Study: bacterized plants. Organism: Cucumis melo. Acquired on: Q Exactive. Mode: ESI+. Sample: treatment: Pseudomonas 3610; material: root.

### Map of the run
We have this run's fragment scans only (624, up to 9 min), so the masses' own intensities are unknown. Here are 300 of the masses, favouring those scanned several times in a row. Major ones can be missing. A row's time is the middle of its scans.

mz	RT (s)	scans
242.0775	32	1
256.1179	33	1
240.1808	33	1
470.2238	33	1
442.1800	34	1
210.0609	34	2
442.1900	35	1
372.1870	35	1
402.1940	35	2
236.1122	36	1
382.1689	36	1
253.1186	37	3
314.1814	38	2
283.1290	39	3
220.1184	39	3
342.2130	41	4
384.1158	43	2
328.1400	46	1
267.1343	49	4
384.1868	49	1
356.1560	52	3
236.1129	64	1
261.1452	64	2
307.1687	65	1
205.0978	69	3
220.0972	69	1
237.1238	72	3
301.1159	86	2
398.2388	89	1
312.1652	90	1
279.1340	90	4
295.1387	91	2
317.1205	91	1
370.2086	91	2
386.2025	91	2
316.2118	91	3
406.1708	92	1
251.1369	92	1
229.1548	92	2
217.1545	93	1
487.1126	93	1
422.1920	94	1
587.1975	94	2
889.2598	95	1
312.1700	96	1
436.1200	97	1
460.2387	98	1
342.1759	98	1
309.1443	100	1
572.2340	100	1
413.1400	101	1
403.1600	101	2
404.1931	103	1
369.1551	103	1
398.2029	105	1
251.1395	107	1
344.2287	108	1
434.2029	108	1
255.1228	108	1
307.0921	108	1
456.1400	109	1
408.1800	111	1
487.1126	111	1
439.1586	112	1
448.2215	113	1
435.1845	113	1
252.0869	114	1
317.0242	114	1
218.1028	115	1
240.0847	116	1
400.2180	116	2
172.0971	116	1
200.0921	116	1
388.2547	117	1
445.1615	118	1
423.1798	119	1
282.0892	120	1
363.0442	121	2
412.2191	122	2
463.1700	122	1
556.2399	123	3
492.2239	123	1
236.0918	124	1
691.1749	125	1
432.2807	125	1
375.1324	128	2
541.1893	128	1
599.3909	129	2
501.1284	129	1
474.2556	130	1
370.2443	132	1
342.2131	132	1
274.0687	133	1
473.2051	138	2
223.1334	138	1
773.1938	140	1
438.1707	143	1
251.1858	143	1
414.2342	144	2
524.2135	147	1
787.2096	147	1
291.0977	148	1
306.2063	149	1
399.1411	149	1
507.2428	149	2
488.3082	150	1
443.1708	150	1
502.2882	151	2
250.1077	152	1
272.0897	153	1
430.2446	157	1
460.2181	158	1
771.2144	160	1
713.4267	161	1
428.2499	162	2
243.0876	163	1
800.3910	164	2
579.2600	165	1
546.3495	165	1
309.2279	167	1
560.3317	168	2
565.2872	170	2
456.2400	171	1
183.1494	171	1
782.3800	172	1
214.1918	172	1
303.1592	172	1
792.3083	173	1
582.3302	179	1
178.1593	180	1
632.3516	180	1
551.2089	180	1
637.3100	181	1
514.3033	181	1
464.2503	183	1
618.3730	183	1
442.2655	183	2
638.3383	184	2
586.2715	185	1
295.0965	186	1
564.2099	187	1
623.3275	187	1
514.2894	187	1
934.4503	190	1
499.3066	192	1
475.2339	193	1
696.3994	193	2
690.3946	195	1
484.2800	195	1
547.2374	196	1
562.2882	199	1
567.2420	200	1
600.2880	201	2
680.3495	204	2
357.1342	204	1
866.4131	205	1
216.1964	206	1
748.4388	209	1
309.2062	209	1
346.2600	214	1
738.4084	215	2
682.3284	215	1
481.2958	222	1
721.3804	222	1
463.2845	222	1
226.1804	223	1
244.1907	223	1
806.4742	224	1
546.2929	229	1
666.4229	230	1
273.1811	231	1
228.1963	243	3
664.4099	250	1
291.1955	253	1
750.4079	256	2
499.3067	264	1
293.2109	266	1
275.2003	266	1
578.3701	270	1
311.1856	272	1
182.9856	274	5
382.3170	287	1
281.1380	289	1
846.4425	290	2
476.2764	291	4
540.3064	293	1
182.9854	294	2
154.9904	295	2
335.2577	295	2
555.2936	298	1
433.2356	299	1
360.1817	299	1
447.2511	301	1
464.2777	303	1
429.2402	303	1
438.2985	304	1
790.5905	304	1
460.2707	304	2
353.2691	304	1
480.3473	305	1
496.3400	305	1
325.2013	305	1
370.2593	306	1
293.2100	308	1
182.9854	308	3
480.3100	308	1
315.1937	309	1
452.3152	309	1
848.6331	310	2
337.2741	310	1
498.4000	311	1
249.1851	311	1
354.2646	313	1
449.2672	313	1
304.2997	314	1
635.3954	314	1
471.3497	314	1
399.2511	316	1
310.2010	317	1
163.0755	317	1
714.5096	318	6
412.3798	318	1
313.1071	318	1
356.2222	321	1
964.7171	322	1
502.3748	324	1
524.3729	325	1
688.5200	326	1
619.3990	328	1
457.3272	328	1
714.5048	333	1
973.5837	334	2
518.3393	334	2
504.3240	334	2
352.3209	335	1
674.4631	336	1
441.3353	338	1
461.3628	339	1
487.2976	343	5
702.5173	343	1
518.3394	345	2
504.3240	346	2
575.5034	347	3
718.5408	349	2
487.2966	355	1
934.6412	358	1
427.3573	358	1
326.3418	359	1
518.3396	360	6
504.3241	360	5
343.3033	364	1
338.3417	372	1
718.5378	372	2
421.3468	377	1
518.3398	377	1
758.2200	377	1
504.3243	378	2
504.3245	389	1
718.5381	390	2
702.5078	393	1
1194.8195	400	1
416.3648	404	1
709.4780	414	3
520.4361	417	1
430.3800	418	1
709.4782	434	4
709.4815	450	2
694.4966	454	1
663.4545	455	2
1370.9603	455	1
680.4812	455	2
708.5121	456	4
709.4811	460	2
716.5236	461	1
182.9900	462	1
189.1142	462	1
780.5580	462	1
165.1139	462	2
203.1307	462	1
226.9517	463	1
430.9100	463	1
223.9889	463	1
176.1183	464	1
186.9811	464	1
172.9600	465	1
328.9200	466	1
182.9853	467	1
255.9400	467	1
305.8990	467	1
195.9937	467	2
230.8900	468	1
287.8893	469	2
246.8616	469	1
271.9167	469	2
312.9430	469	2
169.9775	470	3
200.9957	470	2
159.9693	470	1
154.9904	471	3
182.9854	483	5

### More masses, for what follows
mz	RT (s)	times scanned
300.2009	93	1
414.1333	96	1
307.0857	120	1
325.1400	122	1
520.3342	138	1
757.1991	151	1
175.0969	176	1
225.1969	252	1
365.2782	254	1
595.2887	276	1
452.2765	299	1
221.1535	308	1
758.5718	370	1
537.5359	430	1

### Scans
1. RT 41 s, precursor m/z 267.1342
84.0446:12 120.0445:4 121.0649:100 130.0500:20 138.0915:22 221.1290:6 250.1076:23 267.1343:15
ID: [M+H]+ of C13H18N2O4, probably gamma-glutamyltyramine, NC(CCC(=O)NCCc1ccc(O)cc1)C(=O)O. Estimated probability 0.72. Class: Carboxylic acids and derivatives.
Possible structures for C13H18N2O4 [M+H]+ (probability): gamma-glutamyltyramine, NC(CCC(=O)NCCc1ccc(O)cc1)C(=O)O, p=0.72; NC(=O)CCC(NCCc1ccc(O)cc1)C(=O)O, p=0.03; other, p=0.25
Assigned peaks: 84.0446 = C4H6NO+; 120.0445 = C7H6NO+; 121.0649 = C8H9O+ (*CCc1ccc(O)cc1); 130.0500 = C5H8NO3+ (*C(=O)CCC(N)C(=O)O); 138.0915 = C8H12NO+ (*NCCc1ccc(O)cc1); 221.1290 = C12H17N2O2+ (CH2O2 lost); 250.1076 = C13H16NO4+ (NH3 lost); 267.1343 = precursor

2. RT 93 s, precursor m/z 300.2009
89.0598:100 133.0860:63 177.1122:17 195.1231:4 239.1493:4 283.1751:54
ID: Hexaethylene glycol, OCCOCCOCCOCCOCCOCCO; C12H26O7, [M+NH4]+. No standard was run. Estimated probability 0.95. Class: Organooxygen compounds.
Possible structures for C12H26O7 [M+NH4]+ (probability): Hexaethylene glycol, OCCOCCOCCOCCOCCOCCO, p=0.95; other, p=0.05
Assigned peaks: 89.0598 = C4H9O2+ (*CCOCCO); 133.0860 = C6H13O3+ (*CCOCCOCCO); 195.1231 = C8H19O5+ (*OCCOCCOCCOCCO); 239.1493 = C10H23O6+ (*OCCOCCOCCOCCOCCO); 283.1751 = C12H27O7+ (NH3 lost)

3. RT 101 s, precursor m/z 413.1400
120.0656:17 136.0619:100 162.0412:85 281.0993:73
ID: [M+H]+ of C15H20N6O8, probably N6-Threonylcarbamoyladenosine, CC(O)C(NC(=O)Nc1ncnc2c1ncn2C1OC(CO)C(O)C1O)C(=O)O. Estimated probability 0.76. Class: Purine nucleosides.
Possible structures for C15H20N6O8 [M+H]+ (probability): N6-Threonylcarbamoyladenosine, CC(O)C(NC(=O)Nc1ncnc2c1ncn2C1OC(CO)C(O)C1O)C(=O)O, p=0.76; other, p=0.24
Assigned peaks: 120.0656 = C4H10NO3+ (*NC(C(=O)O)C(C)O); 136.0619 = C5H6N5+ protonated adenine; 162.0412 = C6H4N5O+; 281.0993 = C10H13N6O4+ (*n1cnc2c(NC(=O)NC(C(=O)O)C(C)O)ncnc21)

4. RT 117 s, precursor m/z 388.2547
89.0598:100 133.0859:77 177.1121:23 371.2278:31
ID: Octaethylene glycol, OCCOCCOCCOCCOCCOCCOCCOCCO; C16H34O9, [M+NH4]+. No standard was run. Estimated probability 0.92. Class: Organooxygen compounds.
Possible structures for C16H34O9 [M+NH4]+ (probability): Octaethylene glycol, OCCOCCOCCOCCOCCOCCOCCOCCO, p=0.92; other, p=0.08
Assigned peaks: 89.0598 = C4H9O2+ (*CCOCCO); 133.0859 = C6H13O3+ (*CCOCCOCCO); 177.1121 = C8H17O4+ (*CCOCCOCCOCCO); 371.2278 = C16H35O9+ (NH3 lost)

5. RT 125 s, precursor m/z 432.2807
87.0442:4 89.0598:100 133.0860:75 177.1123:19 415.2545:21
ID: [M+NH4]+ of C18H38O10, probably Nonaethylene glycol, OCCOCCOCCOCCOCCOCCOCCOCCOCCO. Estimated probability 0.88. Class: Organooxygen compounds.
Possible structures for C18H38O10 [M+NH4]+ (probability): Nonaethylene glycol, OCCOCCOCCOCCOCCOCCOCCOCCOCCO, p=0.88; other, p=0.12
Assigned peaks: 87.0442 = C4H7O2+; 89.0598 = C4H9O2+ (*CCOCCO); 133.0860 = C6H13O3+ (*CCOCCOCCO); 177.1123 = C8H17O4+ (*CCOCCOCCOCCO); 415.2545 = C18H39O10+ (NH3 lost)

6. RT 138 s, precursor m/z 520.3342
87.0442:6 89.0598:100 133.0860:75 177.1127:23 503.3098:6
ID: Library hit: undecaethylene glycol; C22H46O12; [M+NH4]+; OCCOCCOCCOCCOCCOCCOCCOCCOCCOCCOCCO. (Organooxygen compounds).
Assigned peaks: 87.0442 = C4H7O2+; 89.0598 = C4H9O2+ (*CCOCCO); 133.0860 = C6H13O3+ (*CCOCCOCCO); 177.1127 = C8H17O4+ (*CCOCCOCCOCCO)

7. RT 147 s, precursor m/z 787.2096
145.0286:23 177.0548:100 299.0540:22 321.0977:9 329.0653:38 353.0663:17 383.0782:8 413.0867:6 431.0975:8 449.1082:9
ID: [M+H]+ of C37H38O19: COc1cc(C=CC(=O)OCC2OC(OC3C(c4c(O)cc5oc(-c6ccc(O)c(O)c6)cc(=O)c5c4O)OC(CO)C(O)C3O)C(O)C(O)C2O)ccc1O, or an isomer much like it. Estimated probability 0.99. Class: Flavonoids.
Possible structures for C37H38O19 [M+H]+ (probability): COc1cc(C=CC(=O)OCC2OC(OC3C(c4c(O)cc5oc(-c6ccc(O)c(O)c6)cc(=O)c5c4O)OC(CO)C(O)C3O)C(O)C(O)C2O)ccc1O, p=0.19; 7-O-(6-feruoylglucosyl)isoorientin, COc1cc(C=CC(=O)OCC2OC(Oc3cc4oc(-c5ccc(O)c(O)c5)cc(=O)c4c(O)c3C3OC(CO)C(O)C(O)C3O)C(O)C(O)C2O)ccc1O, p=0.08; other, p=0.73
Assigned peaks: 145.0286 = C9H5O2+; 177.0548 = C10H9O3+; 299.0540 = C16H11O6+; 321.0977 = C16H17O7+; 329.0653 = C17H13O7+; 353.0663 = C19H13O7+; 383.0782 = C20H15O8+; 413.0867 = C21H17O9+; 431.0975 = C21H19O10+; 449.1082 = C21H21O11+

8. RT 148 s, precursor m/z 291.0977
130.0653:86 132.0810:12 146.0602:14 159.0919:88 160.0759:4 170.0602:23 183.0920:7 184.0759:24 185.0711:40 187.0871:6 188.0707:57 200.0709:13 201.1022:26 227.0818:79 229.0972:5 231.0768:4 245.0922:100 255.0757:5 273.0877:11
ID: Tentatively Malonyltryptophan, O=C(O)CC(=O)NC(Cc1c[nH]c2ccccc12)C(=O)O (C14H14N2O5, [M+H]+). Estimated probability 0.68. Class: Carboxylic acids and derivatives.
Possible structures for C14H14N2O5 [M+H]+ (probability): Malonyltryptophan, O=C(O)CC(=O)NC(Cc1c[nH]c2ccccc12)C(=O)O, p=0.68; other, p=0.32
Assigned peaks: 130.0653 = C9H8N+; 132.0810 = C9H10N+; 146.0602 = C9H8NO+; 159.0919 = C10H11N2+; 160.0759 = C10H10NO+; 170.0602 = C11H8NO+; 183.0920 = C12H11N2+; 184.0759 = C12H10NO+; 185.0711 = C11H9N2O+; 187.0871 = C11H11N2O+; 188.0707 = C11H10NO2+; 200.0709 = C12H10NO2+ (C2H5NO3 lost); 201.1022 = C12H13N2O+ (C2H2O4 lost); 227.0818 = C13H11N2O2+ (CH2O2 + H2O lost); 229.0972 = C13H13N2O2+ (CH2O3 lost); 231.0768 = C12H11N2O3+ (C2H4O2 lost); 245.0922 = C13H13N2O3+ (CH2O2 lost); 255.0757 = C14H11N2O3+ (2 H2O lost); 273.0877 = C14H13N2O4+ (H2O lost)

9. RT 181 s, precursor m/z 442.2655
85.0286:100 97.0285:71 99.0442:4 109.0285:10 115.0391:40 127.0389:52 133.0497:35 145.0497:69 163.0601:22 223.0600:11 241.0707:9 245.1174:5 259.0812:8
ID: 2-octoxy-6-[[(2S,3R,4S,5R)-3,4,5-trihydroxyoxan-2-yl]oxymethyl]oxane-3,4,5-triol, C19H36O10, [M+NH4]+, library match (level 2). SMILES O1CC(O)C(O)C(O)C1OCC1OC(OCCCCCCCC)C(O)C(O)C1O A positional isomer or stereoisomer could give the same spectrum. Compound class: Lipids and lipid-like molecules / Fatty Acyls.
Assigned peaks: 85.0286 = C4H5O2+; 97.0285 = C5H5O2+; 99.0442 = C5H7O2+; 109.0285 = C6H5O2+; 115.0391 = C5H7O3+; 127.0389 = C6H7O3+; 133.0497 = C5H9O4+; 145.0497 = C6H9O4+; 163.0601 = C6H11O5+; 223.0600 = C11H11O5+; 241.0707 = C11H13O6+

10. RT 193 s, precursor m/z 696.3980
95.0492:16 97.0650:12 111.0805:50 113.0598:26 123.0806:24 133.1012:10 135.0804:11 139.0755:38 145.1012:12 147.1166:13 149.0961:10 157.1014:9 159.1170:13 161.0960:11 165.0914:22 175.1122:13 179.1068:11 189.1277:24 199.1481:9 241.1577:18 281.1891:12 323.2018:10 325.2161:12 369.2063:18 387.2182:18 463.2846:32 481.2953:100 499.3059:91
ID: [M+NH4]+ of C36H54O12. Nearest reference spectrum arvenin III, CC(C)(O)C=CC(=O)C(C)(O)C1C(O)CC2(C)C3CC=C4C(CC(OC5OC(CO)C(O)C(O)C5O)C(=O)C4(C)C)C3(C)C(=O)CC12C; the fit is partial, so an isomer is as likely. Class: Lipids and lipid-like molecules / Steroids and steroid derivatives.
Assigned peaks: 95.0492 = C6H7O+; 97.0650 = C6H9O+; 111.0805 = C7H11O+; 113.0598 = C6H9O2+; 123.0806 = C8H11O+; 133.1012 = C10H13+; 135.0804 = C9H11O+; 139.0755 = C8H11O2+; 145.1012 = C11H13+; 147.1166 = C11H15+; 149.0961 = C10H13O+; 157.1014 = C12H13+; 159.1170 = C12H15+; 161.0960 = C11H13O+; 175.1122 = C12H15O+; 189.1277 = C13H17O+; 199.1481 = C15H19+; 369.2063 = C23H29O4+; 387.2182 = C23H31O5+; 499.3059 = C30H43O6+

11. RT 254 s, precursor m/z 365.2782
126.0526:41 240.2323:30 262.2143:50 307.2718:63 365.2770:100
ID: [M+Na]+ of C19H38N2O3: Lauramidopropyl betaine, CCCCCCCCCCCC(=O)NCCC[N+](C)(C)CC(=O)[O-], or an isomer much like it. Estimated probability 0.94. Class: Carboxylic acids and derivatives.
Assigned peaks: 126.0526 = C4H9NNaO2+; 240.2323 = C15H30NO+; 262.2143 = C15H29NNaO+; 307.2718 = C17H36N2NaO+ (C2H2O2 lost); 365.2770 = precursor

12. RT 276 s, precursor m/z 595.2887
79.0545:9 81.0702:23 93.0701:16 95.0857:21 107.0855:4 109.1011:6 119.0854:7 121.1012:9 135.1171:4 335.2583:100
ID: Probably LPI 18:3, C27H47O12P, as [M+H]+. Estimated probability 0.74.
Assigned peaks: 79.0545 = C6H7+; 81.0702 = C6H9+; 93.0701 = C7H9+; 95.0857 = C7H11+; 107.0855 = C8H11+; 109.1011 = C8H13+; 119.0854 = C9H11+; 121.1012 = C9H13+; 135.1171 = C10H15+; 335.2583 = C21H35O3+

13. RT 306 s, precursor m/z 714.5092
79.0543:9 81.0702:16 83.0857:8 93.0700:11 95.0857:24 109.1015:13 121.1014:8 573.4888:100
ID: Level 3: PE 34:3 | C39H72NO8P | [M+H]+.
Assigned peaks: 79.0543 = C6H7+; 81.0702 = C6H9+; 83.0857 = C6H11+; 93.0700 = C7H9+; 95.0857 = C7H11+; 109.1015 = C8H13+; 121.1014 = C9H13+; 573.4888 = C37H65O4+

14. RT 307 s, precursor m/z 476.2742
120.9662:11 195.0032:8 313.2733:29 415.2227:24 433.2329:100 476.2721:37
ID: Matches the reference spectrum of LPE 16:0: C21H44NO7P, ion [M+Na]+. Belongs to lysophosphatidylethanolamine.
Assigned peaks: 195.0032 = C3H9NaO6P+; 313.2733 = C19H37O3+; 415.2227 = C19H37NaO6P+ (C2H7NO lost); 433.2329 = C19H39NaO7P+ (C2H5N lost); 476.2721 = precursor

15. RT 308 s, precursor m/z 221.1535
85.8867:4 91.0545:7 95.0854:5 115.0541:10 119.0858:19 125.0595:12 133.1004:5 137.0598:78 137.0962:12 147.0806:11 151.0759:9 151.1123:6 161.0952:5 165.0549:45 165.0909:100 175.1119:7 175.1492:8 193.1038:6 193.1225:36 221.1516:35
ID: Tentatively 2,6-Di-tert-butyl-1,4-benzoquinone, CC(C)(C)C1=CC(=O)C=C(C(C)(C)C)C1=O (C14H20O2, [M+H]+). Estimated probability 0.60.
Possible structures for C14H20O2 [M+H]+ (probability): 2,6-Di-tert-butyl-1,4-benzoquinone, CC(C)(C)C1=CC(=O)C=C(C(C)(C)C)C1=O, p=0.60; CC(C)(C)C1=CC(=O)C(C(C)(C)C)=CC1=O, p=0.07; 2,2,5,7,8-Pentamethyl-6-chromanol, Cc1c(C)c2c(c(C)c1O)CCC(C)(C)O2, p=0.06; 2,6-di(butan-2-yl)cyclohexa-2,5-diene-1,4-dione, CCC(C)C1=CC(=O)C=C(C(C)CC)C1=O, p=0.04; other, p=0.23
Assigned peaks: 91.0545 = C7H7+; 95.0854 = C7H11+; 115.0541 = C9H7+; 119.0858 = C9H11+; 125.0595 = C7H9O2+ (C7H12 lost); 133.1004 = C10H13+ (C4H8O2 lost); 137.0598 = C8H9O2+ (C6H12 lost); 137.0962 = C9H13O+ (C5H8O lost); 147.0806 = C10H11O+ (C4H10O lost); 151.0759 = C9H11O2+ (C5H10 lost); 151.1123 = C10H15O+ (C4H6O lost); 165.0909 = C10H13O2+ (C4H8 lost); 175.1119 = C12H15O+ (C2H6O lost); 175.1492 = C13H19+ (CH2O2 lost); 193.1225 = C12H17O2+ (C2H4 lost); 221.1516 = precursor

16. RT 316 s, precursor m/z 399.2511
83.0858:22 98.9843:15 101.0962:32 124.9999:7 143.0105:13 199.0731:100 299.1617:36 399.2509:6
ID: Level 2: Tri(butoxyethyl)phosphate | C18H39O7P | [M+H]+ | CCCCOCCOP(=O)(OCCOCCCC)OCCOCCCC Regioisomers cannot be ruled out by MS2. Class: Organic acids and derivatives / Organic phosphoric acids and derivatives.
Assigned peaks: 83.0858 = C6H11+; 98.9843 = H4O4P+; 101.0962 = C6H13O+ (*CCOCCCC); 124.9999 = C2H6O4P+; 143.0105 = C2H8O5P+; 199.0731 = C6H16O5P+; 299.1617 = C12H28O6P+ (*OP(=O)(OCCOCCCC)OCCOCCCC); 399.2509 = precursor

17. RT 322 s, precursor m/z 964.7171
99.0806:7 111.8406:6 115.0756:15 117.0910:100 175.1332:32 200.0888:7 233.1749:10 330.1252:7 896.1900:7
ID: [M+NH4]+ of C48H98O17, probably CC(O)COC(C)COC(C)COC(C)COC(C)COC(C)COC(C)COC(C)COC(C)COC(C)COC(C)COC(C)COC(C)COC(C)COC(C)COC(C)CO. Estimated probability 0.74. Class: Organooxygen compounds.
Possible structures for C48H98O17 [M+NH4]+ (probability): CC(O)COC(C)COC(C)COC(C)COC(C)COC(C)COC(C)COC(C)COC(C)COC(C)COC(C)COC(C)COC(C)COC(C)COC(C)COC(C)CO, p=0.74; other, p=0.26
Assigned peaks: 99.0806 = C6H11O+; 115.0756 = C6H11O2+; 117.0910 = C6H13O2+; 175.1332 = C9H19O3+; 233.1749 = C12H25O4+

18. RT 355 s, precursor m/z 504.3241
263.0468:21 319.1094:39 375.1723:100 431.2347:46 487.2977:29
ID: Tentatively CC(C)(C)c1cc2c(c(C(C)(C)C)c1)OP(=O)(O)Oc1c(cc(C(C)(C)C)cc1C(C)(C)C)C2 (C29H43O4P, [M+NH4]+). Estimated probability 0.63.
Possible structures for C29H43O4P [M+NH4]+ (probability): CC(C)(C)c1cc2c(c(C(C)(C)C)c1)OP(=O)(O)Oc1c(cc(C(C)(C)C)cc1C(C)(C)C)C2, p=0.63; other, p=0.37
Assigned peaks: 263.0468 = C13H12O4P+; 319.1094 = C17H20O4P+; 375.1723 = C21H28O4P+; 431.2347 = C25H36O4P+ (C4H11N lost); 487.2977 = C29H44O4P+ (NH3 lost)

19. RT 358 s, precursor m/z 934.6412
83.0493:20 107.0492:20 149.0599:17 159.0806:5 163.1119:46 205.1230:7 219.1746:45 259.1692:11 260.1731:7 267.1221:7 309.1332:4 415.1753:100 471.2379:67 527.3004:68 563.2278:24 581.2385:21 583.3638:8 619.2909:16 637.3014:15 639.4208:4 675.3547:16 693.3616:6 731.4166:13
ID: [M+NH4]+ of C56H84O10, probably CC(C)(C)c1cc(CCC(=O)OCC(CO)(COC(=O)CCc2cc(C(C)(C)C)c(O)c(C(C)(C)C)c2)COC(=O)CCc2cc(C(C)(C)C)c(O)c(C(C)(C)C)c2)cc(C(C)(C)C)c1O. Estimated probability 0.74.
Possible structures for C56H84O10 [M+NH4]+ (probability): CC(C)(C)c1cc(CCC(=O)OCC(CO)(COC(=O)CCc2cc(C(C)(C)C)c(O)c(C(C)(C)C)c2)COC(=O)CCc2cc(C(C)(C)C)c(O)c(C(C)(C)C)c2)cc(C(C)(C)C)c1O, p=0.74; other, p=0.26
Assigned peaks: 83.0493 = C5H7O+; 107.0492 = C7H7O+ hydroxybenzyl; 149.0599 = C9H9O2+; 159.0806 = C11H11O+; 163.1119 = C11H15O+; 205.1230 = C13H17O2+; 219.1746 = C15H23O+ (*Cc1cc(C(C)(C)C)c(O)c(C(C)(C)C)c1); 259.1692 = C17H23O2+; 267.1221 = C14H19O5+; 309.1332 = C16H21O6+; 415.1753 = C23H27O7+; 471.2379 = C27H35O7+; 527.3004 = C31H43O7+; 581.2385 = C32H37O10+; 583.3638 = C35H51O7+; 637.3014 = C36H45O10+; 693.3616 = C40H53O10+

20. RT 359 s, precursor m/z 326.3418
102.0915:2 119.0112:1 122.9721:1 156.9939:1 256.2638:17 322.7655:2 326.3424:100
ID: [M+H]+ of C21H43NO; probably amylamine-C16:0, CCCCCCCCCCCCCCCC(=O)NCCCCC or a near isomer. Estimated probability 0.78.
Possible structures for C21H43NO [M+H]+ (probability): amylamine-C16:0, CCCCCCCCCCCCCCCC(=O)NCCCCC, p=0.22; N-pentan-3-ylhexadecanamide, CCCCCCCCCCCCCCCC(=O)NC(CC)CC, p=0.03; N-(3-methylbutyl)hexadecanamide, CCCCCCCCCCCCCCCC(=O)NCCC(C)C, p=0.03; other, p=0.72
Assigned peaks: 102.0915 = C5H12NO+; 256.2638 = C16H34NO+ (C5H10 lost); 326.3424 = precursor

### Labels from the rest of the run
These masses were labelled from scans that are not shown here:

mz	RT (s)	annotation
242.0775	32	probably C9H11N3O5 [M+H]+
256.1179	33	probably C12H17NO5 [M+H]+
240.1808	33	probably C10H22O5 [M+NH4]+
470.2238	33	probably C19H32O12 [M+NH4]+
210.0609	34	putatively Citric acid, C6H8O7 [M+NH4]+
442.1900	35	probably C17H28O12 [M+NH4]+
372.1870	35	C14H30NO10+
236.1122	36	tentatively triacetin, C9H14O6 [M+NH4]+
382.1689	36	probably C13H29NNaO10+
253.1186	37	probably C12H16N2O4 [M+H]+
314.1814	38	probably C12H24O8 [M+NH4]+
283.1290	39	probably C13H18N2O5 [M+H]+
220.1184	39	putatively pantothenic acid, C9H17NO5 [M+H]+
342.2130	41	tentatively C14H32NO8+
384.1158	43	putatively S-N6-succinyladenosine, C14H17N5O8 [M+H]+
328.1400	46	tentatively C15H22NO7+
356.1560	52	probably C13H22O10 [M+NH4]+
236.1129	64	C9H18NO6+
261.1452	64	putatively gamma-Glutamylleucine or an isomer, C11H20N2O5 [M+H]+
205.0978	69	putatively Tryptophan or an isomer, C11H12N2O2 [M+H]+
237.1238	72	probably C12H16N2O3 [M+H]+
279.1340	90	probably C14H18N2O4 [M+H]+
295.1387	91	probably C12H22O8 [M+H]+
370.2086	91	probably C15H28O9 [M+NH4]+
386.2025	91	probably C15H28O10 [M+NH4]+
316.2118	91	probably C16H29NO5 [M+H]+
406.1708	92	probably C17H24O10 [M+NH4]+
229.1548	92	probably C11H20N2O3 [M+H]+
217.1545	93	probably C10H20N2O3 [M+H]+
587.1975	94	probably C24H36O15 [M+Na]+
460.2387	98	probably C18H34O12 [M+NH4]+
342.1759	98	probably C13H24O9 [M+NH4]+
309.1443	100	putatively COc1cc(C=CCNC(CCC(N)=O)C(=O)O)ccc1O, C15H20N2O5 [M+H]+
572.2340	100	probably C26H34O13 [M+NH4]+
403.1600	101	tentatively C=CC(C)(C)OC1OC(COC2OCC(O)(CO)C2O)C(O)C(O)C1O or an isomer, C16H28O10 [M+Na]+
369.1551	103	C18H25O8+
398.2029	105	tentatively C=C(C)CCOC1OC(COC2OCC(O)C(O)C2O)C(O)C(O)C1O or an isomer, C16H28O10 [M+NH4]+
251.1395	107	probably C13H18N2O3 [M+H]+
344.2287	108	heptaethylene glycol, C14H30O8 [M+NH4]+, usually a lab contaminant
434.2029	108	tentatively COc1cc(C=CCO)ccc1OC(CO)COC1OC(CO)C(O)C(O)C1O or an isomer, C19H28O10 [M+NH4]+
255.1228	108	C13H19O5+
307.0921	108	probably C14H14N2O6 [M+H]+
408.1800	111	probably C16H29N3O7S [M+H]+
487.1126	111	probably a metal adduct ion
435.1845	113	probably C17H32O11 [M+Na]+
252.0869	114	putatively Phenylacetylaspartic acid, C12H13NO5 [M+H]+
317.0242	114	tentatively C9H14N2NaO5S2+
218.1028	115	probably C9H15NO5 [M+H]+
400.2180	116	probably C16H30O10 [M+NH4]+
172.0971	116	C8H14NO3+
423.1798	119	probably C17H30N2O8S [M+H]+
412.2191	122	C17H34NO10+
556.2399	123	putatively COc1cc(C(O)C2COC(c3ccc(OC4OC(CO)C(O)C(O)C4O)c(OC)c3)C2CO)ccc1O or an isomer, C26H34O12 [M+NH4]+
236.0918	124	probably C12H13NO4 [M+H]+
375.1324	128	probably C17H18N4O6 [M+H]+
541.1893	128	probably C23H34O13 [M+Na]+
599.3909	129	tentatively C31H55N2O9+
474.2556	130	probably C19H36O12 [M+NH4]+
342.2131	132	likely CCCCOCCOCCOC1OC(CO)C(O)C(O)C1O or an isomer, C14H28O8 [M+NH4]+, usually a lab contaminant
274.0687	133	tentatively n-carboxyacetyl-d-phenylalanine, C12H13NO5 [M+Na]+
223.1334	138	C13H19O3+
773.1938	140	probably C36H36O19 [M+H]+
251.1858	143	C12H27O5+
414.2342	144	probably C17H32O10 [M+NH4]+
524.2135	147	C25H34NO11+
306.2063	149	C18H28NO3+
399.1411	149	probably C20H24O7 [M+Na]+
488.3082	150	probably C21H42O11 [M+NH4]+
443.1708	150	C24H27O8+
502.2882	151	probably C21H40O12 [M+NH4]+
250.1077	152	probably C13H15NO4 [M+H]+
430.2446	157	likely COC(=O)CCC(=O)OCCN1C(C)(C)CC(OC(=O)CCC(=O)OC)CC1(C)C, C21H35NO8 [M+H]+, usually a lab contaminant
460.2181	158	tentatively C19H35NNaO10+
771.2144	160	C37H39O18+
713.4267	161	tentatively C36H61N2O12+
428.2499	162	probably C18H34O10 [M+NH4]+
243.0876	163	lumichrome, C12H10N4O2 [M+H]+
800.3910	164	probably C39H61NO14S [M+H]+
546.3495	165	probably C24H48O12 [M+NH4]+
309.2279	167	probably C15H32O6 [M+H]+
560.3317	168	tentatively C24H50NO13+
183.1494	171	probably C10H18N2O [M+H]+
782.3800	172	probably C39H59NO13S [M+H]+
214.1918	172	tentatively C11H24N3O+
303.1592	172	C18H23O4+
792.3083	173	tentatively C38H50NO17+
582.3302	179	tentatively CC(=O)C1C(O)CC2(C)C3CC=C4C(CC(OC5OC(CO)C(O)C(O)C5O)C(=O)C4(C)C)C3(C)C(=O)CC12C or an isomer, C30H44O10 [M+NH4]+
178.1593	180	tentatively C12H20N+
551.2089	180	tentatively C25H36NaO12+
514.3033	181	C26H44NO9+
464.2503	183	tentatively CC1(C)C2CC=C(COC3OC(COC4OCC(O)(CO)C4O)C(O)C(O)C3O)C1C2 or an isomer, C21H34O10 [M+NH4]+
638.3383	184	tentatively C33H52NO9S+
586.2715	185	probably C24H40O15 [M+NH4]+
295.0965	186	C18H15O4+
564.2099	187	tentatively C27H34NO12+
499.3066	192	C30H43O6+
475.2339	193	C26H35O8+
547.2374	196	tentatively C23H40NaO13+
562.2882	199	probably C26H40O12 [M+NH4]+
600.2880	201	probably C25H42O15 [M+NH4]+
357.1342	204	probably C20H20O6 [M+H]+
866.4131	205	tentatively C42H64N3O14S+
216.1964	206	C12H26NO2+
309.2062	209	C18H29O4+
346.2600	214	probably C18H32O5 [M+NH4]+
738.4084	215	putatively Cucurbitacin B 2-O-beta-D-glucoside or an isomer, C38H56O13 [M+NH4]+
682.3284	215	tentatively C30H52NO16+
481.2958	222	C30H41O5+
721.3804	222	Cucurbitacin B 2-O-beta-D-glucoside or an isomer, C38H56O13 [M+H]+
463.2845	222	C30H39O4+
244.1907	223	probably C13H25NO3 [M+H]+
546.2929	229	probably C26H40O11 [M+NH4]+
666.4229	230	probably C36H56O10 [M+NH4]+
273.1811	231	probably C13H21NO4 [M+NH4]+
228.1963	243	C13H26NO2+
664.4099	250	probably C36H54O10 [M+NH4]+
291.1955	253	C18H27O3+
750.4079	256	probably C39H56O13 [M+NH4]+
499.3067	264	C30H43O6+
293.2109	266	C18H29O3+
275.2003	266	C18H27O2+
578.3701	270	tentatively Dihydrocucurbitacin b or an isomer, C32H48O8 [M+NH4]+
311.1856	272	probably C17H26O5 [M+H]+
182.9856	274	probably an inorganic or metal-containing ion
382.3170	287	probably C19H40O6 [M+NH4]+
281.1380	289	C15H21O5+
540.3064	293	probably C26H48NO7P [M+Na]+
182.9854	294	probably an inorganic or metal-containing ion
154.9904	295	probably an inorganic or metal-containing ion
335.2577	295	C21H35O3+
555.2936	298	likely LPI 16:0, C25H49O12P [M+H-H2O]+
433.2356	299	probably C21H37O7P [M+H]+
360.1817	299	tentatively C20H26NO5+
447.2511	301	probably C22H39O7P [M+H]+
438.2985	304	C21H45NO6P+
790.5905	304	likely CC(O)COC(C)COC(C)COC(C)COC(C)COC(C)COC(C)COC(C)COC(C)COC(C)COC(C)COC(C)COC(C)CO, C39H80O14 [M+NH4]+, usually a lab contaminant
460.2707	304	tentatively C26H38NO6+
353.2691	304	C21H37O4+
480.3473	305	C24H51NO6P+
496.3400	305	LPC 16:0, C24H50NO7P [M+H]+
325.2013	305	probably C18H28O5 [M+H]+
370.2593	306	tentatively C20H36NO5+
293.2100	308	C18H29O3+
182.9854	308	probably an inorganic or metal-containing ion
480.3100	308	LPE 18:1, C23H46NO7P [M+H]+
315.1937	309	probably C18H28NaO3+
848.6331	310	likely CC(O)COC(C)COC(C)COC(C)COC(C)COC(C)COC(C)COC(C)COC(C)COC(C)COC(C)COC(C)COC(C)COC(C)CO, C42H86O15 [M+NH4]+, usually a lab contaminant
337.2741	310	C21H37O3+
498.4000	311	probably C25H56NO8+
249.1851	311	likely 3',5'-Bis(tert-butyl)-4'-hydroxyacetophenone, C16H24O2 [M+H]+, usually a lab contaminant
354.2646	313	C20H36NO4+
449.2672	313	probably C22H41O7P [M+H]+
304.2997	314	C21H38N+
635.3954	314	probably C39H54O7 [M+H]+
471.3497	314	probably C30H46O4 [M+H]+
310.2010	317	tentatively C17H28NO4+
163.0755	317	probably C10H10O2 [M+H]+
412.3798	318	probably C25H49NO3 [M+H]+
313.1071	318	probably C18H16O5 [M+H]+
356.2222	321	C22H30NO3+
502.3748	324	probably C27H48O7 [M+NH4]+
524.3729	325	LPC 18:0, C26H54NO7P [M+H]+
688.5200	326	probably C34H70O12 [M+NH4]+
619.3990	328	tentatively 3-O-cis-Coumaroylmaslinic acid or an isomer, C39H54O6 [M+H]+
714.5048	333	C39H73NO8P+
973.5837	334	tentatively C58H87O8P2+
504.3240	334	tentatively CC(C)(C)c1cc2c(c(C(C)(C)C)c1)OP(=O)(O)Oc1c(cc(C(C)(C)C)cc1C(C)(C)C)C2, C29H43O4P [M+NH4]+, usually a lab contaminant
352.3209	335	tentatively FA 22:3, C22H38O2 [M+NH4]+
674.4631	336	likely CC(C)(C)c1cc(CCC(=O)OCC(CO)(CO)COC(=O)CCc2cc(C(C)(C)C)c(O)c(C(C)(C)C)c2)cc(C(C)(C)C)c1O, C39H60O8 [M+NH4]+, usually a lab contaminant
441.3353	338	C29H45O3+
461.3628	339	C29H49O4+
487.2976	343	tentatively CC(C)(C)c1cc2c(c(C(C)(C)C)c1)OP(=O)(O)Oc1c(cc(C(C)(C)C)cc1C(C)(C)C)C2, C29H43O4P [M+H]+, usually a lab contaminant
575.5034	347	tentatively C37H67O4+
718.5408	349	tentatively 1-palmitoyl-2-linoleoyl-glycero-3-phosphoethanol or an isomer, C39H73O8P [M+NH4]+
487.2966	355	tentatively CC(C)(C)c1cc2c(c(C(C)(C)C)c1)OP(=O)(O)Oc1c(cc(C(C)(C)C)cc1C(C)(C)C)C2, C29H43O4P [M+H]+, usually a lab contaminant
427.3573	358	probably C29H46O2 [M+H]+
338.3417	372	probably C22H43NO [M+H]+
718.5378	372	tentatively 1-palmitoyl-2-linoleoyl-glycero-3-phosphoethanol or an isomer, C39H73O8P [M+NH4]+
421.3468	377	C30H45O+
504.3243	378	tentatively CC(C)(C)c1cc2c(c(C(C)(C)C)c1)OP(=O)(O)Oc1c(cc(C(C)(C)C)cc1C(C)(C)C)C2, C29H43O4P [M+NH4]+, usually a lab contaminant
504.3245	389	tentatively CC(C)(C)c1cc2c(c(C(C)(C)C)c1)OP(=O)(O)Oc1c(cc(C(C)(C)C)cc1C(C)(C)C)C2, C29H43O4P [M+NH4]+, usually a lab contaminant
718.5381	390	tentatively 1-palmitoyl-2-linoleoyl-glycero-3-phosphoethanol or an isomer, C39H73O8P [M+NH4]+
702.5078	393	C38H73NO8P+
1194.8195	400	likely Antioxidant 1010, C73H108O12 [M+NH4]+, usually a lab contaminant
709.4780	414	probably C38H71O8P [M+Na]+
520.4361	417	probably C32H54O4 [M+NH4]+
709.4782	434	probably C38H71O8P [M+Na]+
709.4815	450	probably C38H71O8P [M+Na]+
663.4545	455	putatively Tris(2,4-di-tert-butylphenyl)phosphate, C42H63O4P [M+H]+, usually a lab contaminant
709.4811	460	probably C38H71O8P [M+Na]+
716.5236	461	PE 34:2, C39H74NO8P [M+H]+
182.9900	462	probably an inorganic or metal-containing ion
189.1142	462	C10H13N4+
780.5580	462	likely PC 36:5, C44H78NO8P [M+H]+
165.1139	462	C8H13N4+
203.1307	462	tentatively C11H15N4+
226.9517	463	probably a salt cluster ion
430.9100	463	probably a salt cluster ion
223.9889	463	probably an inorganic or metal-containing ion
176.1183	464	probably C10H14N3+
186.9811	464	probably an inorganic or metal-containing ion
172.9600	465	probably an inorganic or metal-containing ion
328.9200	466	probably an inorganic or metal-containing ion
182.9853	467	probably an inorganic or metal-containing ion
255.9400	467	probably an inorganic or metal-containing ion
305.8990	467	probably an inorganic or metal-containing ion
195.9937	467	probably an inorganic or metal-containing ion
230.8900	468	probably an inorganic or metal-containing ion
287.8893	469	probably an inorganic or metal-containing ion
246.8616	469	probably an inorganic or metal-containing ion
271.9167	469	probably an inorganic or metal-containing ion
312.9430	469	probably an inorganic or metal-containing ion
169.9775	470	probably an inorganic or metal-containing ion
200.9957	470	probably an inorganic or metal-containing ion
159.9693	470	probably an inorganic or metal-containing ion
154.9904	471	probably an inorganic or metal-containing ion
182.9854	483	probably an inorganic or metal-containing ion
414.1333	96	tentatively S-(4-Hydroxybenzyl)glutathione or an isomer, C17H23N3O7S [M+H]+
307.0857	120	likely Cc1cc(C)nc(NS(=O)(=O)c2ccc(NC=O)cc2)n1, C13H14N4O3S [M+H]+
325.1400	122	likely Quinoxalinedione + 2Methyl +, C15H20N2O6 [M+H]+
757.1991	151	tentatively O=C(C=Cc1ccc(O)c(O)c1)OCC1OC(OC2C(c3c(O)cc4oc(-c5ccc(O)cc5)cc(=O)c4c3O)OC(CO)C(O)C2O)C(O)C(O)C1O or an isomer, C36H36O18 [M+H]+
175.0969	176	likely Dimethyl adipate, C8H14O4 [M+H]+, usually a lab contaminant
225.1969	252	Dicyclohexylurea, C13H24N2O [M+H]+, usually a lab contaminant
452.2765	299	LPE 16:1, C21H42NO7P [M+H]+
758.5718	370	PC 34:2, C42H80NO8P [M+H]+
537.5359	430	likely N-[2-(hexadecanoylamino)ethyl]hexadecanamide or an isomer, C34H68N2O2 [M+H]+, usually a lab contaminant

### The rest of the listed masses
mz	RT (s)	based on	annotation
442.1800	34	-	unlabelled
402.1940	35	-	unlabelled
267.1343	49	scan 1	likely gamma-glutamyltyramine, C13H18N2O4 [M+H]+
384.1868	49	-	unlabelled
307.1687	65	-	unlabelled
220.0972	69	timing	probably [M+H-NH3]+ of the molecule that gives 237.1238 (C12H16N2O3)
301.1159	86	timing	probably [M+Na]+ of the molecule that gives 279.1340 (C14H18N2O4)
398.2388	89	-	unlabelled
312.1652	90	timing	probably [M+NH4]+ of the molecule that gives 295.1387 (C12H22O8)
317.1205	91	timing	probably [M+Na]+ of the molecule that gives 295.1387 (C12H22O8)
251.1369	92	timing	probably [M+Na]+ of the molecule that gives 229.1548 (C11H20N2O3)
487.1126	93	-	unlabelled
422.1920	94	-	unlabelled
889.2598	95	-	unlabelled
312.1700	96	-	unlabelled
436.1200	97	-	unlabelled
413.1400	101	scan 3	likely N6-Threonylcarbamoyladenosine, C15H20N6O8 [M+H]+
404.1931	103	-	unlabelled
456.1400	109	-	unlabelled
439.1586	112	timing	probably [M+Na]+ of the molecule that gives 434.2029 (tentatively COc1cc(C=CCO)ccc1OC(CO)COC1OC(CO)C(O)C(O)C1O or an isomer)
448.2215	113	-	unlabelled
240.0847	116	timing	probably [M+Na]+ of the molecule that gives 218.1028 (C9H15NO5)
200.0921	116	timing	probably [M+H-H2O]+ of the molecule that gives 218.1028 (C9H15NO5)
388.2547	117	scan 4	Octaethylene glycol, C16H34O9 [M+NH4]+, usually a lab contaminant
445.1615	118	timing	probably [M+Na]+ of the molecule that gives 423.1798 (C17H30N2O8S)
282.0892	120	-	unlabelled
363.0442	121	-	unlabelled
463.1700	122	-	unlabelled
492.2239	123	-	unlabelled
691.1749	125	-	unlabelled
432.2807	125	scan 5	likely Nonaethylene glycol, C18H38O10 [M+NH4]+, usually a lab contaminant
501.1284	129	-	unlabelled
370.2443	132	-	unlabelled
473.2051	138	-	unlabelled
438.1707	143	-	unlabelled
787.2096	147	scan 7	COc1cc(C=CC(=O)OCC2OC(OC3C(c4c(O)cc5oc(-c6ccc(O)c(O)c6)cc(=O)c5c4O)OC(CO)C(O)C3O)C(O)C(O)C2O)ccc1O or an isomer, C37H38O19 [M+H]+
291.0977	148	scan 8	tentatively Malonyltryptophan, C14H14N2O5 [M+H]+
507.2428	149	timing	probably [M+Na]+ of the molecule that gives 502.2882 (C21H40O12)
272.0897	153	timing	probably [M+Na]+ of the molecule that gives 250.1077 (C13H15NO4)
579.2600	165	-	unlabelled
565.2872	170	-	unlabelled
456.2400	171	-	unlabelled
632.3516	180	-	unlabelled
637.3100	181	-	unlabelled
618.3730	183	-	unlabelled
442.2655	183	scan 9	putatively 2-octoxy-6-[[(2S,3R,4S,5R)-3,4,5-trihydroxyoxan-2-yl]oxymethyl]oxane-3,4,5-triol or an isomer, C19H36O10 [M+NH4]+
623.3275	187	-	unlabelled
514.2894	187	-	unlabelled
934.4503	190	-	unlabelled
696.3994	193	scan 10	tentatively arvenin III or an isomer, C36H54O12 [M+NH4]+
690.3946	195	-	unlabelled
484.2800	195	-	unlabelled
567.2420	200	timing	probably [M+Na]+ of the molecule that gives 562.2882 (C26H40O12)
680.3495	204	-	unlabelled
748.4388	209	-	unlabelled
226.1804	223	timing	probably [M+H-H2O]+ of the molecule that gives 244.1907 (C13H25NO3)
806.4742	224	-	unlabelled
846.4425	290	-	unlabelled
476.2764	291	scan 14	putatively LPE 16:0, C21H44NO7P [M+Na]+
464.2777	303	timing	probably [M+NH4]+ of the molecule that gives 447.2511 (C22H39O7P)
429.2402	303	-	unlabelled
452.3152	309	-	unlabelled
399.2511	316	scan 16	putatively Tri(butoxyethyl)phosphate, C18H39O7P [M+H]+, usually a lab contaminant
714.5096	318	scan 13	PE 34:3, C39H72NO8P [M+H]+
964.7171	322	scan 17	likely CC(O)COC(C)COC(C)COC(C)COC(C)COC(C)COC(C)COC(C)COC(C)COC(C)COC(C)COC(C)COC(C)COC(C)COC(C)COC(C)CO, C48H98O17 [M+NH4]+, usually a lab contaminant
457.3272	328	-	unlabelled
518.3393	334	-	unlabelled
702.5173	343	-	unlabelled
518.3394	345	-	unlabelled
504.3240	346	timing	probably [M+NH4]+ of the molecule that gives 487.2976 (C29H43O4P), usually a lab contaminant
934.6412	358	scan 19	likely CC(C)(C)c1cc(CCC(=O)OCC(CO)(COC(=O)CCc2cc(C(C)(C)C)c(O)c(C(C)(C)C)c2)COC(=O)CCc2cc(C(C)(C)C)c(O)c(C(C)(C)C)c2)cc(C(C)(C)C)c1O, C56H84O10 [M+NH4]+, usually a lab contaminant
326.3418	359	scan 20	likely amylamine-C16:0 or an isomer, C21H43NO [M+H]+, usually a lab contaminant
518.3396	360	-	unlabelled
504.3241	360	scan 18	tentatively CC(C)(C)c1cc2c(c(C(C)(C)C)c1)OP(=O)(O)Oc1c(cc(C(C)(C)C)cc1C(C)(C)C)C2, C29H43O4P [M+NH4]+, usually a lab contaminant
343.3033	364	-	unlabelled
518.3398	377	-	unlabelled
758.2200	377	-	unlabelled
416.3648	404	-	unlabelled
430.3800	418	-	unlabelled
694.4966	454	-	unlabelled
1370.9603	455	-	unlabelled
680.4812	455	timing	probably [M+NH4]+ of the molecule that gives 663.4545 (putatively Tris(2,4-di-tert-butylphenyl)phosphate), usually a lab contaminant
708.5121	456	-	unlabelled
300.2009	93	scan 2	Hexaethylene glycol, C12H26O7 [M+NH4]+, usually a lab contaminant
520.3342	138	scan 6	putatively undecaethylene glycol, C22H46O12 [M+NH4]+, usually a lab contaminant
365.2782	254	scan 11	Lauramidopropyl betaine or an isomer, C19H38N2O3 [M+Na]+, usually a lab contaminant
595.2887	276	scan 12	likely LPI 18:3, C27H47O12P [M+H]+
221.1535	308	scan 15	tentatively 2,6-Di-tert-butyl-1,4-benzoquinone, C14H20O2 [M+H]+, usually a lab contaminant

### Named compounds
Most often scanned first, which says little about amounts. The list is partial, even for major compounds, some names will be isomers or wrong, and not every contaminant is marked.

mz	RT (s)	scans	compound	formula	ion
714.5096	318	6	PE 34:3	C39H72NO8P	[M+H]+
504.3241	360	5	tentatively CC(C)(C)c1cc2c(c(C(C)(C)C)c1)OP(=O)(O)Oc1c(cc(C(C)(C)C)cc1C(C)(C)C)C2, usually a lab contaminant	C29H43O4P	[M+NH4]+
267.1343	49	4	likely gamma-glutamyltyramine	C13H18N2O4	[M+H]+
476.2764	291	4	putatively LPE 16:0	C21H44NO7P	[M+Na]+
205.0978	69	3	putatively Tryptophan or an isomer	C11H12N2O2	[M+H]+
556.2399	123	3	putatively COc1cc(C(O)C2COC(c3ccc(OC4OC(CO)C(O)C(O)C4O)c(OC)c3)C2CO)ccc1O or an isomer	C26H34O12	[M+NH4]+
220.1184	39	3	putatively pantothenic acid	C9H17NO5	[M+H]+
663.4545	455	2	putatively Tris(2,4-di-tert-butylphenyl)phosphate, usually a lab contaminant	C42H63O4P	[M+H]+
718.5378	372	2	tentatively 1-palmitoyl-2-linoleoyl-glycero-3-phosphoethanol or an isomer	C39H73O8P	[M+NH4]+
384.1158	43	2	putatively S-N6-succinyladenosine	C14H17N5O8	[M+H]+
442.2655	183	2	putatively 2-octoxy-6-[[(2S,3R,4S,5R)-3,4,5-trihydroxyoxan-2-yl]oxymethyl]oxane-3,4,5-triol or an isomer	C19H36O10	[M+NH4]+
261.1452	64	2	putatively gamma-Glutamylleucine or an isomer	C11H20N2O5	[M+H]+
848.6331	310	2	likely CC(O)COC(C)COC(C)COC(C)COC(C)COC(C)COC(C)COC(C)COC(C)COC(C)COC(C)COC(C)COC(C)COC(C)CO, usually a lab contaminant	C42H86O15	[M+NH4]+
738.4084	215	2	putatively Cucurbitacin B 2-O-beta-D-glucoside or an isomer	C38H56O13	[M+NH4]+
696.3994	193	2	tentatively arvenin III or an isomer	C36H54O12	[M+NH4]+
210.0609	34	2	putatively Citric acid	C6H8O7	[M+NH4]+
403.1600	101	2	tentatively C=CC(C)(C)OC1OC(COC2OCC(O)(CO)C2O)C(O)C(O)C1O or an isomer	C16H28O10	[M+Na]+
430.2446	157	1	likely COC(=O)CCC(=O)OCCN1C(C)(C)CC(OC(=O)CCC(=O)OC)CC1(C)C, usually a lab contaminant	C21H35NO8	[M+H]+
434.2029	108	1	tentatively COc1cc(C=CCO)ccc1OC(CO)COC1OC(CO)C(O)C(O)C1O or an isomer	C19H28O10	[M+NH4]+
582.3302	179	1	tentatively CC(=O)C1C(O)CC2(C)C3CC=C4C(CC(OC5OC(CO)C(O)C(O)C5O)C(=O)C4(C)C)C3(C)C(=O)CC12C or an isomer	C30H44O10	[M+NH4]+
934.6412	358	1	likely CC(C)(C)c1cc(CCC(=O)OCC(CO)(COC(=O)CCc2cc(C(C)(C)C)c(O)c(C(C)(C)C)c2)COC(=O)CCc2cc(C(C)(C)C)c(O)c(C(C)(C)C)c2)cc(C(C)(C)C)c1O, usually a lab contaminant	C56H84O10	[M+NH4]+
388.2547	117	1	Octaethylene glycol, usually a lab contaminant	C16H34O9	[M+NH4]+
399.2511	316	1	putatively Tri(butoxyethyl)phosphate, usually a lab contaminant	C18H39O7P	[M+H]+
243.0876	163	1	lumichrome	C12H10N4O2	[M+H]+
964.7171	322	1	likely CC(O)COC(C)COC(C)COC(C)COC(C)COC(C)COC(C)COC(C)COC(C)COC(C)COC(C)COC(C)COC(C)COC(C)COC(C)COC(C)CO, usually a lab contaminant	C48H98O17	[M+NH4]+
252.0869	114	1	putatively Phenylacetylaspartic acid	C12H13NO5	[M+H]+
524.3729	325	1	LPC 18:0	C26H54NO7P	[M+H]+
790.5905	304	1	likely CC(O)COC(C)COC(C)COC(C)COC(C)COC(C)COC(C)COC(C)COC(C)COC(C)COC(C)COC(C)COC(C)CO, usually a lab contaminant	C39H80O14	[M+NH4]+
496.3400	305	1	LPC 16:0	C24H50NO7P	[M+H]+
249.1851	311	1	likely 3',5'-Bis(tert-butyl)-4'-hydroxyacetophenone, usually a lab contaminant	C16H24O2	[M+H]+
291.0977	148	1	tentatively Malonyltryptophan	C14H14N2O5	[M+H]+
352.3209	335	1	tentatively FA 22:3	C22H38O2	[M+NH4]+
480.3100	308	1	LPE 18:1	C23H46NO7P	[M+H]+
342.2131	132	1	likely CCCCOCCOCCOC1OC(CO)C(O)C(O)C1O or an isomer, usually a lab contaminant	C14H28O8	[M+NH4]+
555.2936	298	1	likely LPI 16:0	C25H49O12P	[M+H-H2O]+
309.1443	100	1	putatively COc1cc(C=CCNC(CCC(N)=O)C(=O)O)ccc1O	C15H20N2O5	[M+H]+
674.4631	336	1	likely CC(C)(C)c1cc(CCC(=O)OCC(CO)(CO)COC(=O)CCc2cc(C(C)(C)C)c(O)c(C(C)(C)C)c2)cc(C(C)(C)C)c1O, usually a lab contaminant	C39H60O8	[M+NH4]+
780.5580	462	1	likely PC 36:5	C44H78NO8P	[M+H]+
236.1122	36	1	tentatively triacetin	C9H14O6	[M+NH4]+
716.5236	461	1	PE 34:2	C39H74NO8P	[M+H]+
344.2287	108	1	heptaethylene glycol, usually a lab contaminant	C14H30O8	[M+NH4]+
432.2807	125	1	likely Nonaethylene glycol, usually a lab contaminant	C18H38O10	[M+NH4]+
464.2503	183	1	tentatively CC1(C)C2CC=C(COC3OC(COC4OCC(O)(CO)C4O)C(O)C(O)C3O)C1C2 or an isomer	C21H34O10	[M+NH4]+
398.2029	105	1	tentatively C=C(C)CCOC1OC(COC2OCC(O)C(O)C2O)C(O)C(O)C1O or an isomer	C16H28O10	[M+NH4]+
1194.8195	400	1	likely Antioxidant 1010, usually a lab contaminant	C73H108O12	[M+NH4]+
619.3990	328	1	tentatively 3-O-cis-Coumaroylmaslinic acid or an isomer	C39H54O6	[M+H]+
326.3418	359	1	likely amylamine-C16:0 or an isomer, usually a lab contaminant	C21H43NO	[M+H]+
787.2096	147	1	COc1cc(C=CC(=O)OCC2OC(OC3C(c4c(O)cc5oc(-c6ccc(O)c(O)c6)cc(=O)c5c4O)OC(CO)C(O)C3O)C(O)C(O)C2O)ccc1O or an isomer	C37H38O19	[M+H]+
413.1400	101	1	likely N6-Threonylcarbamoyladenosine	C15H20N6O8	[M+H]+
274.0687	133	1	tentatively n-carboxyacetyl-d-phenylalanine	C12H13NO5	[M+Na]+
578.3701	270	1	tentatively Dihydrocucurbitacin b or an isomer	C32H48O8	[M+NH4]+
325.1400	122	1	likely Quinoxalinedione + 2Methyl +	C15H20N2O6	[M+H]+
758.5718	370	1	PC 34:2	C42H80NO8P	[M+H]+
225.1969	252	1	Dicyclohexylurea, usually a lab contaminant	C13H24N2O	[M+H]+
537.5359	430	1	likely N-[2-(hexadecanoylamino)ethyl]hexadecanamide or an isomer, usually a lab contaminant	C34H68N2O2	[M+H]+
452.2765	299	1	LPE 16:1	C21H42NO7P	[M+H]+
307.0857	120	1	likely Cc1cc(C)nc(NS(=O)(=O)c2ccc(NC=O)cc2)n1	C13H14N4O3S	[M+H]+
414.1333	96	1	tentatively S-(4-Hydroxybenzyl)glutathione or an isomer	C17H23N3O7S	[M+H]+
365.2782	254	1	Lauramidopropyl betaine or an isomer, usually a lab contaminant	C19H38N2O3	[M+Na]+
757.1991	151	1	tentatively O=C(C=Cc1ccc(O)c(O)c1)OCC1OC(OC2C(c3c(O)cc4oc(-c5ccc(O)cc5)cc(=O)c4c3O)OC(CO)C(O)C2O)C(O)C(O)C1O or an isomer	C36H36O18	[M+H]+
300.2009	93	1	Hexaethylene glycol, usually a lab contaminant	C12H26O7	[M+NH4]+
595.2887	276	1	likely LPI 18:3	C27H47O12P	[M+H]+
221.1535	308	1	tentatively 2,6-Di-tert-butyl-1,4-benzoquinone, usually a lab contaminant	C14H20O2	[M+H]+
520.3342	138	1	putatively undecaethylene glycol, usually a lab contaminant	C22H46O12	[M+NH4]+
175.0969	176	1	likely Dimethyl adipate, usually a lab contaminant	C8H14O4	[M+H]+